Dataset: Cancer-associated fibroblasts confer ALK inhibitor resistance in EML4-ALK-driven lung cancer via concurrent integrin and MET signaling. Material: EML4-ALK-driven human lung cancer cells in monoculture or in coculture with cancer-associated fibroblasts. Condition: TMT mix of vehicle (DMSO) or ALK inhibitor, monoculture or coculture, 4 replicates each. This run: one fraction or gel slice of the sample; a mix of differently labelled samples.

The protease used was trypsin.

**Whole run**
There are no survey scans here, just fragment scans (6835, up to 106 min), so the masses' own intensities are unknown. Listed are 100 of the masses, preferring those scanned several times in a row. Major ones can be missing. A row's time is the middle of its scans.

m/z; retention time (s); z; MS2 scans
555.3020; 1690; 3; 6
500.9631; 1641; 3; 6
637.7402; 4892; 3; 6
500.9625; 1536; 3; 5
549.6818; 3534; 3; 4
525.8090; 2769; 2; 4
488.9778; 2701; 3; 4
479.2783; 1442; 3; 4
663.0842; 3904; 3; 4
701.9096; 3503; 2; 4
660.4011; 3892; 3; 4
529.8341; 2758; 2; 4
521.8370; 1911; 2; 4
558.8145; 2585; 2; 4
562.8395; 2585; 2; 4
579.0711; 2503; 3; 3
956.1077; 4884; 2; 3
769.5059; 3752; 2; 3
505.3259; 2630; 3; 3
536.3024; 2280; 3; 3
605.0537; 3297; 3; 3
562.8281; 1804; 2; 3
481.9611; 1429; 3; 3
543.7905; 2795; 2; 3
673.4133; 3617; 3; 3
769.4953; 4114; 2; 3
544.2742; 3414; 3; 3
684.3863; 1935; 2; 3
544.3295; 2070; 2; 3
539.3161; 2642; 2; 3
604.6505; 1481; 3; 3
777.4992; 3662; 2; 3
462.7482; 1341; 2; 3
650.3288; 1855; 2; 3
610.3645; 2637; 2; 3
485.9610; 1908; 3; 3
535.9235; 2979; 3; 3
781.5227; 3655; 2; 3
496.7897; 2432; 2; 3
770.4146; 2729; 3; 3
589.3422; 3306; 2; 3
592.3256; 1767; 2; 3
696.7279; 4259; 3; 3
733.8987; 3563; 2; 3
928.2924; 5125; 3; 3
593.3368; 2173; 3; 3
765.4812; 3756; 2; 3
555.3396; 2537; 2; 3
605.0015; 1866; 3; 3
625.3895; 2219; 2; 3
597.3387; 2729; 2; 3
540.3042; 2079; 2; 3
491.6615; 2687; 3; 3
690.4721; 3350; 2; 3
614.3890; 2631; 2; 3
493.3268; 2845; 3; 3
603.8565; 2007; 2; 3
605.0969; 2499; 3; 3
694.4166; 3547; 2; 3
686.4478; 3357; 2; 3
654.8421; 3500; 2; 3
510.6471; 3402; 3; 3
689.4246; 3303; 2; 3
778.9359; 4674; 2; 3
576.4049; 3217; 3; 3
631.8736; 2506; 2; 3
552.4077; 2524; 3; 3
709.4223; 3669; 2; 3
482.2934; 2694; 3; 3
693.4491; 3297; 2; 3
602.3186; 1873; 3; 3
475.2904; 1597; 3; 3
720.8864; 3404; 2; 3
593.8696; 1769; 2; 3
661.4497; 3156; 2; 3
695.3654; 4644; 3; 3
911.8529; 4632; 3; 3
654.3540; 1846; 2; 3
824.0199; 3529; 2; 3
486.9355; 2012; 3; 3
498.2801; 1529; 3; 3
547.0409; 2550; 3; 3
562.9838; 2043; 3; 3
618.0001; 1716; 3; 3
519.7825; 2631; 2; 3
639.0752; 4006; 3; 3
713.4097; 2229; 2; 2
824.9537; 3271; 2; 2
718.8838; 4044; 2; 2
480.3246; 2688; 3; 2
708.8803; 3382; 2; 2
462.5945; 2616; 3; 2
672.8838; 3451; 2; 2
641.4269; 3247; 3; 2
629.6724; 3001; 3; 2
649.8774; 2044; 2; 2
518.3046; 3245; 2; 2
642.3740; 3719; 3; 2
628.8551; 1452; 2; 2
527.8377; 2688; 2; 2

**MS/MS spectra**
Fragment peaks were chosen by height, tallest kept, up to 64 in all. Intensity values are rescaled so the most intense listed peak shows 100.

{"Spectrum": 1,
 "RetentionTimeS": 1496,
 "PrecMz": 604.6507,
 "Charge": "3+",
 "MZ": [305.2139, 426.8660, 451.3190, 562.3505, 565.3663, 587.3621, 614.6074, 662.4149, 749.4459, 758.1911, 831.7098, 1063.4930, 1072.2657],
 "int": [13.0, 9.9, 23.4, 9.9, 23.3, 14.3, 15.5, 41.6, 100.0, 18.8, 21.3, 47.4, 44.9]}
Best candidate: [TMTpro]-RNEDEDSPNK[TMTpro]
Reliability: 90%
From: Large ribosomal subunit protein eL31 (RPL31, P62899)
Fragment matches: {"y4+": 749.4459, "b6+": 1063.4930, "y3+": 662.4149, "y1+": 451.3190, "y2+": 565.3663, "tag ion": 305.2139}

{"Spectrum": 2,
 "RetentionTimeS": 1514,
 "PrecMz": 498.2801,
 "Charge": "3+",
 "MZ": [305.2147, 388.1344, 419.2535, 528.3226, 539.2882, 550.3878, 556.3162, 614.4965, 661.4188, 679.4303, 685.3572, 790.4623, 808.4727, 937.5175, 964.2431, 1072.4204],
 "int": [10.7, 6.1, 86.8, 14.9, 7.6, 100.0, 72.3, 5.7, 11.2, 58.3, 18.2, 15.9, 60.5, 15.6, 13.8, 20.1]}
Best candidate: [TMTpro]-NHEEEVK[TMTpro]
Reliability: 99%
From: Keratin, type I cytoskeletal 18 (KRT18, P05783) (or a close relative)
Fragment matches: {"y2+": 550.3878, "b1+": 419.2535, "b2+": 556.3162, "y4+": 808.4727, "y3+": 679.4303, "b3+": 685.3572, "y4-H2O+": 790.4623, "y5+": 937.5175, "a2+": 528.3226, "y3-H2O+": 661.4188, "tag ion": 305.2147, "b2-NH3+": 539.2882, "EEE internal": 388.1344}

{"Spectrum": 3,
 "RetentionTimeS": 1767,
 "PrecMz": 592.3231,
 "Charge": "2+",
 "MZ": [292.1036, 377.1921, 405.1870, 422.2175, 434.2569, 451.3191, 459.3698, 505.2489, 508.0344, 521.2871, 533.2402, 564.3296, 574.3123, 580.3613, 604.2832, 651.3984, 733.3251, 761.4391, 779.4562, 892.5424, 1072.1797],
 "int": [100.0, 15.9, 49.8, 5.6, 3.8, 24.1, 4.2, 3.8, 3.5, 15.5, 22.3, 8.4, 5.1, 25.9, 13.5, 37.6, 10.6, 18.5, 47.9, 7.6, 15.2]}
Best candidate: SGM[Oxidation]LQAEK[TMTpro]
Reliability: 90%
From: Nucleoprotein TPR (TPR, P12270)
Fragment matches: {"b4+": 405.1870, "y4+": 779.4562, "y3+": 651.3984, "y2+": 580.3613, "y1+": 451.3191, "b5+": 533.2402, "y4-H2O+": 761.4391, "b6+": 604.2832, "b7+": 733.3251, "y5+": 892.5424}

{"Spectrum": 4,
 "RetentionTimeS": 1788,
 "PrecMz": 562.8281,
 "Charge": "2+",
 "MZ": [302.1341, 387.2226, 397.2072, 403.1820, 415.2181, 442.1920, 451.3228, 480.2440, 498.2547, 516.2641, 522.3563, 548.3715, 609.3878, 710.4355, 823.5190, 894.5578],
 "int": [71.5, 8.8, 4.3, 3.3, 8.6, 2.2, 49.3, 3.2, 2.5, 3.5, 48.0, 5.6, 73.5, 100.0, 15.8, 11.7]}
Best candidate: TEALTSAK[TMTpro]
Reliability: 99%
From: Gelsolin (GSN, P06396)
Fragment matches: {"y4+": 710.4355, "y3+": 609.3878, "b3+": 302.1341, "y1+": 451.3228, "y2+": 522.3563, "y5+": 823.5190, "y6+": 894.5578, "a4+": 387.2226, "b4+": 415.2181, "b4-H2O+": 397.2072, "b5+": 516.2641, "b5-H2O+": 498.2547}

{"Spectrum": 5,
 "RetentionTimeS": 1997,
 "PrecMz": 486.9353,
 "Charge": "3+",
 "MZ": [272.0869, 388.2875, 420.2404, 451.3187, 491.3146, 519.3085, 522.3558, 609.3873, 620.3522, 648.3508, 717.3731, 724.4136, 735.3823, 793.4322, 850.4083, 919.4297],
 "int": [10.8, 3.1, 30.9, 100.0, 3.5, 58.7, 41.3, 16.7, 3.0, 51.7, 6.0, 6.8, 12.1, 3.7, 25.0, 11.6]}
Best candidate: [TMTpro]-DVESDSAK[TMTpro]
Reliability: 99%
From: Protein disulfide-isomerase (P4HB, P07237)
Fragment matches: {"y1+": 451.3187, "b2+": 519.3085, "b3+": 648.3508, "y2+": 522.3558, "b1+": 420.2404, "b5+": 850.4083, "y3+": 609.3873, "b4+": 735.3823, "b6-H2O+": 919.4297, "y4+": 724.4136, "b4-H2O+": 717.3731, "y5-H2O+": 793.4322, "a2+": 491.3146, "a3+": 620.3522}

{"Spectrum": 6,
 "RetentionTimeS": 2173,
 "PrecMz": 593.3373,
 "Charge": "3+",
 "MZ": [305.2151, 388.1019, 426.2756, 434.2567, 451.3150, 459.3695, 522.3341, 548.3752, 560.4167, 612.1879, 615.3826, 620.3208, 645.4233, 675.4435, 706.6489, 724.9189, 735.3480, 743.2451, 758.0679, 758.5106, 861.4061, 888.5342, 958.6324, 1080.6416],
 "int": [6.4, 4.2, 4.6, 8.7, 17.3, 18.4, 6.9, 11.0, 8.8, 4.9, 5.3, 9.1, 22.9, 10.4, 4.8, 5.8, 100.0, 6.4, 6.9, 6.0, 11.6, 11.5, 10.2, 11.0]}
Best candidate: [TMTpro]-EGEDERLPPK[TMTpro]
Reliability: 99%
From: CXADR-like membrane protein (CLMP, Q9H6B4)
Fragment matches: {"b4+": 735.3480, "y3+": 645.4233, "y1+": 451.3150, "y2+": 548.3752, "b3+": 620.3208, "b1+": 434.2567, "y6++": 522.3341, "tag ion": 305.2151, "y4+": 758.5106}

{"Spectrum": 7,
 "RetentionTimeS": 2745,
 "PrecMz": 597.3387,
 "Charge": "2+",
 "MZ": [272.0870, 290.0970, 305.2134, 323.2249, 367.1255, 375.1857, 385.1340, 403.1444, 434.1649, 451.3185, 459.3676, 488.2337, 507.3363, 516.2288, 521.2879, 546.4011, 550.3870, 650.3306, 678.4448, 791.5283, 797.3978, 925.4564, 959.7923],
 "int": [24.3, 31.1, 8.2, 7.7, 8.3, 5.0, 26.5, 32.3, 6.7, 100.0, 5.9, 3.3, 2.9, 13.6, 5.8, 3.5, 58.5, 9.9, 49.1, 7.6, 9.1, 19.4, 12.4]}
Best candidate: [Acetyl]-ASSDIQVK[TMTpro]
Reliability: 99%
From: Stathmin (STMN1, P16949)
Fragment matches: {"y1+": 451.3185, "y2+": 550.3870, "y3+": 678.4448, "b4+": 403.1444, "SSD internal": 290.0970, "b4-H2O+": 385.1340, "SSD-H2O internal": 272.0870, "b5+": 516.2288, "tag ion": 305.2134, "y4+": 791.5283, "a5+": 488.2337}

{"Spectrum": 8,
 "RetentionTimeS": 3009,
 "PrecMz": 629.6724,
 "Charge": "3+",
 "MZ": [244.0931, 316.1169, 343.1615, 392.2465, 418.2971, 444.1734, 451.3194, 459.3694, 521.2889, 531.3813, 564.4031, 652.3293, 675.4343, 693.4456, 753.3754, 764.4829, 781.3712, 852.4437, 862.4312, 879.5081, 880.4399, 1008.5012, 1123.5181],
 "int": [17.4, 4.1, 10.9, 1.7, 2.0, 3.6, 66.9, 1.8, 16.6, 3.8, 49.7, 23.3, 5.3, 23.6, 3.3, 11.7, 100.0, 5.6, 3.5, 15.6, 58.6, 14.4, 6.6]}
Best candidate: [TMTpro]-SEMEVQDAELK[TMTpro]
Reliability: 99%
From: Proliferation-associated protein 2G4 (PA2G4, Q9UQ80)
Fragment matches: {"b4+": 781.3712, "y1+": 451.3194, "b5+": 880.4399, "y2+": 564.4031, "y3+": 693.4456, "b3+": 652.3293, "QD internal": 244.0931, "b2+": 521.2889, "y5+": 879.5081, "b6+": 1008.5012, "y4+": 764.4829, "VQD internal": 343.1615, "b7+": 1123.5181, "a5+": 852.4437, "y3-H2O+": 675.4343, "QDAE internal": 444.1734, "b5-H2O+": 862.4312, "a4+": 753.3754, "b1+": 392.2465}

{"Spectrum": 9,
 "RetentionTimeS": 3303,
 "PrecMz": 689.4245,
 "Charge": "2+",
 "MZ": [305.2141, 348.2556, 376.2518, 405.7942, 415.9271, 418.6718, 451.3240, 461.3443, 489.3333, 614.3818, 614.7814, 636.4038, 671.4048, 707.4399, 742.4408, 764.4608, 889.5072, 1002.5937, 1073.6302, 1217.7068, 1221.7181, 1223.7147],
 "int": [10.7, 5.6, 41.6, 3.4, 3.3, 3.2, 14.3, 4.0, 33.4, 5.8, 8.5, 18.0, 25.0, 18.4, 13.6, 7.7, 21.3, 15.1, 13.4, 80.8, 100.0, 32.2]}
Best candidate: [TMTpro]-AIFAGYK[TMTpro]
Reliability: 99%
From: Large ribosomal subunit protein eL33 (RPL35A, P18077)
Fragment matches: {"b1+": 376.2518, "b2+": 489.3333, "y3+": 671.4048, "y5+": 889.5072, "b4+": 707.4399, "b3+": 636.4038, "y6+": 1002.5937, "y1+": 451.3240, "y4+": 742.4408, "tag ion": 305.2141, "b5+": 764.4608, "y2+": 614.3818, "a1+": 348.2556, "a2+": 461.3443}

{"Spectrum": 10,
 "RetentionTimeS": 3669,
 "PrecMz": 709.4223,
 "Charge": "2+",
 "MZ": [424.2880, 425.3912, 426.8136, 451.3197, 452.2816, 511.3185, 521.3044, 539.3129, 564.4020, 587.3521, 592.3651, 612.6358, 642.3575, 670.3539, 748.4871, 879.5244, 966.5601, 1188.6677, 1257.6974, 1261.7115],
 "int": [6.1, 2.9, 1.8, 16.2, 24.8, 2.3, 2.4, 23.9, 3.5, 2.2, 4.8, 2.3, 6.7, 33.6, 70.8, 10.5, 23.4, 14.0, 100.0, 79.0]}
Best candidate: [TMTpro]-FSMPSLK[TMTpro]
Reliability: 99%
From: Neuroblast differentiation-associated protein AHNAK (AHNAK, Q09666)
Fragment matches: {"y4+": 748.4871, "b3+": 670.3539, "b1+": 452.2816, "b2+": 539.3129, "y6+": 966.5601, "y1+": 451.3197, "y5+": 879.5244, "a3+": 642.3575, "a1+": 424.2880, "y2+": 564.4020, "b2-H2O+": 521.3044, "a2+": 511.3185}

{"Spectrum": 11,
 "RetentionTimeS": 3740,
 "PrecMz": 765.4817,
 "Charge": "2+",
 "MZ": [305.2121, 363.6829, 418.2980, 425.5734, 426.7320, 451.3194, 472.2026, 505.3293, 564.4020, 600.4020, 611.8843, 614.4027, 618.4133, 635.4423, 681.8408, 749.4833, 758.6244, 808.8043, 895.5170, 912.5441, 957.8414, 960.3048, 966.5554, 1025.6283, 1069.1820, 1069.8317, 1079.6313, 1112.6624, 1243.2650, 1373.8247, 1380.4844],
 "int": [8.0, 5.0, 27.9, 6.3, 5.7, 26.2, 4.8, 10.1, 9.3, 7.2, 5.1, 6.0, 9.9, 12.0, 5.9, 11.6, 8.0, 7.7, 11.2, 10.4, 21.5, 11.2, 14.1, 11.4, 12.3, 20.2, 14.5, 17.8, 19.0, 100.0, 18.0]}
Best candidate: [TMTpro]-LSIYNALK[TMTpro]
Reliability: 99%
From: Plectin (PLEC, Q15149)
Fragment matches: {"b1+": 418.2980, "y1+": 451.3194, "y7+": 1112.6624, "b7+": 1079.6313, "b6+": 966.5554, "y3+": 635.4423, "y4+": 749.4833, "y6+": 1025.6283, "b5+": 895.5170, "y5+": 912.5441, "b2+": 505.3293, "b3+": 618.4133, "y2+": 564.4020, "tag ion": 305.2121, "b3-H2O+": 600.4020}

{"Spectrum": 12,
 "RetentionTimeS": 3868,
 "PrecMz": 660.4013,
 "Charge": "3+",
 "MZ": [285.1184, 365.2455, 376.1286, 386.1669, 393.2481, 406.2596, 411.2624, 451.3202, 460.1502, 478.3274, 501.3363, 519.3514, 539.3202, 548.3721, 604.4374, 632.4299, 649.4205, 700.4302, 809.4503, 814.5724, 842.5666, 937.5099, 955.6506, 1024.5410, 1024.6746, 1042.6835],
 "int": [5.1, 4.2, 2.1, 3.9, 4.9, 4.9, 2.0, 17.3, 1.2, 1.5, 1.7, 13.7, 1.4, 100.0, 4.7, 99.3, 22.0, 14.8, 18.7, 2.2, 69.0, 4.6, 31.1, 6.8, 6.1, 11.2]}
Best candidate: [TMTpro]-TIIPLISQC[Carbamidomethyl]TPK[TMTpro]
Reliability: 99%
From: Malate dehydrogenase, mitochondrial (MDH2, P40926)
Fragment matches: {"y2+": 548.3721, "b3+": 632.4299, "b5+": 842.5666, "b6+": 955.6506, "y3+": 649.4205, "y4+": 809.4503, "y1+": 451.3202, "b2+": 519.3514, "b7+": 1042.6835, "y6+": 1024.5410, "b7-H2O+": 1024.6746, "b1+": 406.2596, "a3+": 604.4374, "y5+": 937.5099, "a5+": 814.5724, "SQC[Carbamidomethyl] internal": 376.1286, "PLIS internal": 411.2624, "b2-H2O+": 501.3363, "PLISQ internal": 539.3202}

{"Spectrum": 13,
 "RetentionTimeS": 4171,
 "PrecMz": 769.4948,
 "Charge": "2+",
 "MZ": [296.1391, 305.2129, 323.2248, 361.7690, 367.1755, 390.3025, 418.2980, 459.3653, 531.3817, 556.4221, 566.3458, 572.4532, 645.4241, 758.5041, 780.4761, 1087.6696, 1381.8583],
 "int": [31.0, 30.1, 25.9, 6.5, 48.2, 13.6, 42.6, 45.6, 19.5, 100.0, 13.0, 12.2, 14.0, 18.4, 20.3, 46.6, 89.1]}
Best candidate: [TMTpro]-IINILTDK[TMTpro]
Reliability: 99%
From: Lipopolysaccharide-responsive and beige-like anchor protein (LRBA, P50851)
Fragment matches: {"b7+": 1087.6696, "b1+": 418.2980, "tag ion": 305.2129, "y4+": 780.4761, "b2+": 531.3817, "b4+": 758.5041, "b3+": 645.4241, "a1+": 390.3025, "y2+": 566.3458}

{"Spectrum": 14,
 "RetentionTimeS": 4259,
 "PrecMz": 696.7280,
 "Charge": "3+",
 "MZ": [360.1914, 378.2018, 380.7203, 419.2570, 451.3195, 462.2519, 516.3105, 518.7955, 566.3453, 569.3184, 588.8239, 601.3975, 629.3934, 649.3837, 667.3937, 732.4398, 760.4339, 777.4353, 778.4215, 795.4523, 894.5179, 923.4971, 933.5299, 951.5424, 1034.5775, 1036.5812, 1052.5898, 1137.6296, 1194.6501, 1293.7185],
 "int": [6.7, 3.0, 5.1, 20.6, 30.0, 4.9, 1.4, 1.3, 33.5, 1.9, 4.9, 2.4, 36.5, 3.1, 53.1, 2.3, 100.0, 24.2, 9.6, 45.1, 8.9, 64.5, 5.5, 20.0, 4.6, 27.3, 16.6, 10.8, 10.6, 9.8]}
Best candidate: [TMTpro]-NPLMYLTGVQTDK[TMTpro]
Reliability: 99%
From: Integrin alpha-2 (ITGA2, P17301)
Fragment matches: {"b4+": 760.4339, "b5+": 923.4971, "y3+": 667.3937, "y4+": 795.4523, "b3+": 629.3934, "y2+": 566.3453, "y1+": 451.3195, "b6+": 1036.5812, "y4-H2O+": 777.4353, "b1+": 419.2570, "y6+": 951.5424, "y7+": 1052.5898, "b7+": 1137.6296, "b8+": 1194.6501, "b9+": 1293.7185, "y4-NH3+": 778.4215, "y5+": 894.5179, "YLT-H2O internal": 360.1914, "y6-H2O+": 933.5299, "y7-H2O+": 1034.5775, "y3-H2O+": 649.3837, "YLT internal": 378.2018, "a3+": 601.3975, "a4+": 732.4398, "b2+": 516.3105}

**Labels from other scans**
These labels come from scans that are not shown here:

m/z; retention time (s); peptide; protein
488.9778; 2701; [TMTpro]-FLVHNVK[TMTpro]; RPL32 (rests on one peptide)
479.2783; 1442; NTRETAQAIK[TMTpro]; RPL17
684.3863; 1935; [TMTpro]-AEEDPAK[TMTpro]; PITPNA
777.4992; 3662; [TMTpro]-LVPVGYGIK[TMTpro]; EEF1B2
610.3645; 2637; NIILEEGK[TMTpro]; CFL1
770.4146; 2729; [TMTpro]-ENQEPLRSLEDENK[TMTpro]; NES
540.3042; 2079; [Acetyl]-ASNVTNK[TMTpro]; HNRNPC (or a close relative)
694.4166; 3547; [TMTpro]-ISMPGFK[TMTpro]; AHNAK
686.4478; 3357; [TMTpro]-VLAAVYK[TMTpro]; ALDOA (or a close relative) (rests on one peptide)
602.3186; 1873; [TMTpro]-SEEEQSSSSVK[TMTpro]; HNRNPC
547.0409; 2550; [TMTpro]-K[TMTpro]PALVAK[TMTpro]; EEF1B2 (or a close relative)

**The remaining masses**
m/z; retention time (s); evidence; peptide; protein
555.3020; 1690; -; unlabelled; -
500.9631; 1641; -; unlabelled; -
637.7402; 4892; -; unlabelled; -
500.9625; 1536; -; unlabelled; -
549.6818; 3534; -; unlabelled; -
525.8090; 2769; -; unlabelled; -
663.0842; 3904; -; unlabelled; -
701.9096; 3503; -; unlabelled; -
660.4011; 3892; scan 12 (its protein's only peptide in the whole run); [TMTpro]-TIIPLISQC[Carbamidomethyl]TPK[TMTpro]; MDH2 (rests on one peptide)
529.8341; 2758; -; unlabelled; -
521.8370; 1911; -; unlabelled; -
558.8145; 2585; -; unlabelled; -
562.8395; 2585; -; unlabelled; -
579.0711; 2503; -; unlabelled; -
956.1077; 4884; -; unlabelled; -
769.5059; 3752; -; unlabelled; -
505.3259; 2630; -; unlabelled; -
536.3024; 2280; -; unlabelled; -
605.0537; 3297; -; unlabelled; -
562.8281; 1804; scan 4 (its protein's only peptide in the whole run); TEALTSAK[TMTpro]; GSN (rests on one peptide)
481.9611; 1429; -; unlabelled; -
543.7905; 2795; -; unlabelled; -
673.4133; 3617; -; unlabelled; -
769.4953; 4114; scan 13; [TMTpro]-IINILTDK[TMTpro]; LRBA
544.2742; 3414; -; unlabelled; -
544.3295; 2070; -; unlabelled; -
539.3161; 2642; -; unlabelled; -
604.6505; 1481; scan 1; [TMTpro]-RNEDEDSPNK[TMTpro]; RPL31
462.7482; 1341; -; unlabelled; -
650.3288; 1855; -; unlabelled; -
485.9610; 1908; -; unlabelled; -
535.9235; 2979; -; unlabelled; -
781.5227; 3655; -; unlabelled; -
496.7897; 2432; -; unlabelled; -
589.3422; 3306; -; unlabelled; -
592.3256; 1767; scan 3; SGM[Oxidation]LQAEK[TMTpro]; TPR
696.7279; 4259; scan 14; [TMTpro]-NPLMYLTGVQTDK[TMTpro]; ITGA2
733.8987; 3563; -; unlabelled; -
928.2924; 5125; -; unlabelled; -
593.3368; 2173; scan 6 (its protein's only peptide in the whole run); [TMTpro]-EGEDERLPPK[TMTpro]; CLMP (rests on one peptide)
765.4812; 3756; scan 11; [TMTpro]-LSIYNALK[TMTpro]; PLEC
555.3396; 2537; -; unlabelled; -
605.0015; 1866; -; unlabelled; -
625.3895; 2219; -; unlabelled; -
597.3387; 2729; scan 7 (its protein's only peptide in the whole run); [Acetyl]-ASSDIQVK[TMTpro]; STMN1 (rests on one peptide)
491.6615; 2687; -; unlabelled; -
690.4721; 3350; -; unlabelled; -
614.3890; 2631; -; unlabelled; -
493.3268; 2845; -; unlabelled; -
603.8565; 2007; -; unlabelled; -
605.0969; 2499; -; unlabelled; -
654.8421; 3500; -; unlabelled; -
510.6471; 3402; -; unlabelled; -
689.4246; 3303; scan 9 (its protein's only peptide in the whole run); [TMTpro]-AIFAGYK[TMTpro]; RPL35A (rests on one peptide)
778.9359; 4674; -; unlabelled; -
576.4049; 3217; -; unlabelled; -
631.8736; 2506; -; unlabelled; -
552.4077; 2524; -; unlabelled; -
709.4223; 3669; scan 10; [TMTpro]-FSMPSLK[TMTpro]; AHNAK
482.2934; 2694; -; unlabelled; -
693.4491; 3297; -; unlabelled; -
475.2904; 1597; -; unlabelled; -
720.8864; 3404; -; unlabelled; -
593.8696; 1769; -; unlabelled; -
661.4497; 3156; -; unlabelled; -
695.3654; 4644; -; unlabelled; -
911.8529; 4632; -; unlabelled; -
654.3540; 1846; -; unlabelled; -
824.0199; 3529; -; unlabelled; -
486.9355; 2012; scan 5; [TMTpro]-DVESDSAK[TMTpro]; P4HB
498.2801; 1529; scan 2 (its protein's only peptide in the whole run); [TMTpro]-NHEEEVK[TMTpro]; KRT18 (or a close relative) (rests on one peptide)
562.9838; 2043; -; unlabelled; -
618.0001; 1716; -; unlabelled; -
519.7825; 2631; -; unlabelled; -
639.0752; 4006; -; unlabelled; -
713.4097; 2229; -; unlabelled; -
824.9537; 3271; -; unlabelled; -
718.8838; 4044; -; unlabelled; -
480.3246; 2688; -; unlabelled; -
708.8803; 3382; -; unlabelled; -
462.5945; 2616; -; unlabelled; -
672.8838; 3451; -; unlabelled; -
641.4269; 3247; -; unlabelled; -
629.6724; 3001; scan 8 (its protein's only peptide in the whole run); [TMTpro]-SEMEVQDAELK[TMTpro]; PA2G4 (rests on one peptide)
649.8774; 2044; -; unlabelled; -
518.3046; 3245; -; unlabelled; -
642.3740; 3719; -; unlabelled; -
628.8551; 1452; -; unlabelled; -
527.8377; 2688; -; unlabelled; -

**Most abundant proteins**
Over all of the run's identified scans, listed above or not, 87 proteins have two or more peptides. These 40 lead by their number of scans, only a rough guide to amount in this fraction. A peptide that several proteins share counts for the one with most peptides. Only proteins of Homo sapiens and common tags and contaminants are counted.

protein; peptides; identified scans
Neuroblast differentiation-associated protein AHNAK (AHNAK, Q09666); 7; 19
Protein disulfide-isomerase (P4HB, P07237); 4; 10
Heterogeneous nuclear ribonucleoprotein D0 (HNRNPD, Q14103); 4; 9
Myosin-9 (MYH9, P35579); 5; 8
Heterogeneous nuclear ribonucleoproteins C1/C2 (HNRNPC, P07910); 2; 8
Myoferlin (MYOF, Q9NZM1); 4; 7
Non-selective voltage-gated ion channel VDAC1 (VDAC1, P21796); 2; 7
Caldesmon (CALD1, Q05682); 3; 6
Leucine-rich repeat flightless-interacting protein 1 (LRRFIP1, Q32MZ4); 3; 6
Tropomyosin beta chain (TPM2, P07951) (or a close relative); 2; 5
Elongation factor 1-beta (EEF1B2, P24534); 2; 5
Nestin (NES, P48681); 2; 5
Microtubule-associated protein 1A (MAP1A, P78559); 4; 4
Nucleoprotein TPR (TPR, P12270); 3; 4
RNA-binding protein 25 (RBM25, P49756); 3; 4
2,4-dienoyl-CoA reductase [(3E)-enoyl-CoA-producing], mitochondrial (DECR1, Q16698); 2; 4
Aspartyl/asparaginyl beta-hydroxylase (ASPH, Q12797); 2; 4
Plectin (PLEC, Q15149); 2; 4
Spectrin beta chain, non-erythrocytic 1 (SPTBN1, Q01082); 2; 4
Integrin alpha-2 (ITGA2, P17301); 2; 4
Mitochondrial proton/calcium exchanger protein (LETM1, O95202); 2; 4
Stress-induced-phosphoprotein 1 (STIP1, P31948); 2; 4
Nucleolin (NCL, P19338); 2; 4
Thioredoxin (TXN, P10599); 2; 4
Torsin-1A-interacting protein 2 (TOR1AIP2, Q8NFQ8); 2; 4
Clathrin light chain B (CLTB, P09497); 2; 4
LIM domain only protein 7 (LMO7, Q8WWI1); 2; 4
Large ribosomal subunit protein eL31 (RPL31, P62899); 2; 4
Nuclear autoantigenic sperm protein (NASP, P49321); 2; 4
Keratin, type II cytoskeletal 8 (KRT8, P05787); 2; 4
Heterogeneous nuclear ribonucleoprotein U-like protein 2 (HNRNPUL2, Q1KMD3); 3; 3
Kinesin-1 heavy chain (KIF5B, P33176); 3; 3
Vinculin (VCL, P18206); 3; 3
Heterogeneous nuclear ribonucleoprotein U (HNRNPU, Q00839); 2; 3
Protein PRRC2C (PRRC2C, Q9Y520); 2; 3
A-kinase anchor protein 8-like (AKAP8L, Q9ULX6); 2; 3
Large ribosomal subunit protein uL22 (RPL17, P18621); 2; 3
CDKN2A-interacting protein (CDKN2AIP, Q9NXV6); 2; 3
Core histone macro-H2A.1 (MACROH2A1, O75367); 2; 3
Cullin-1 (CUL1, Q13616); 2; 3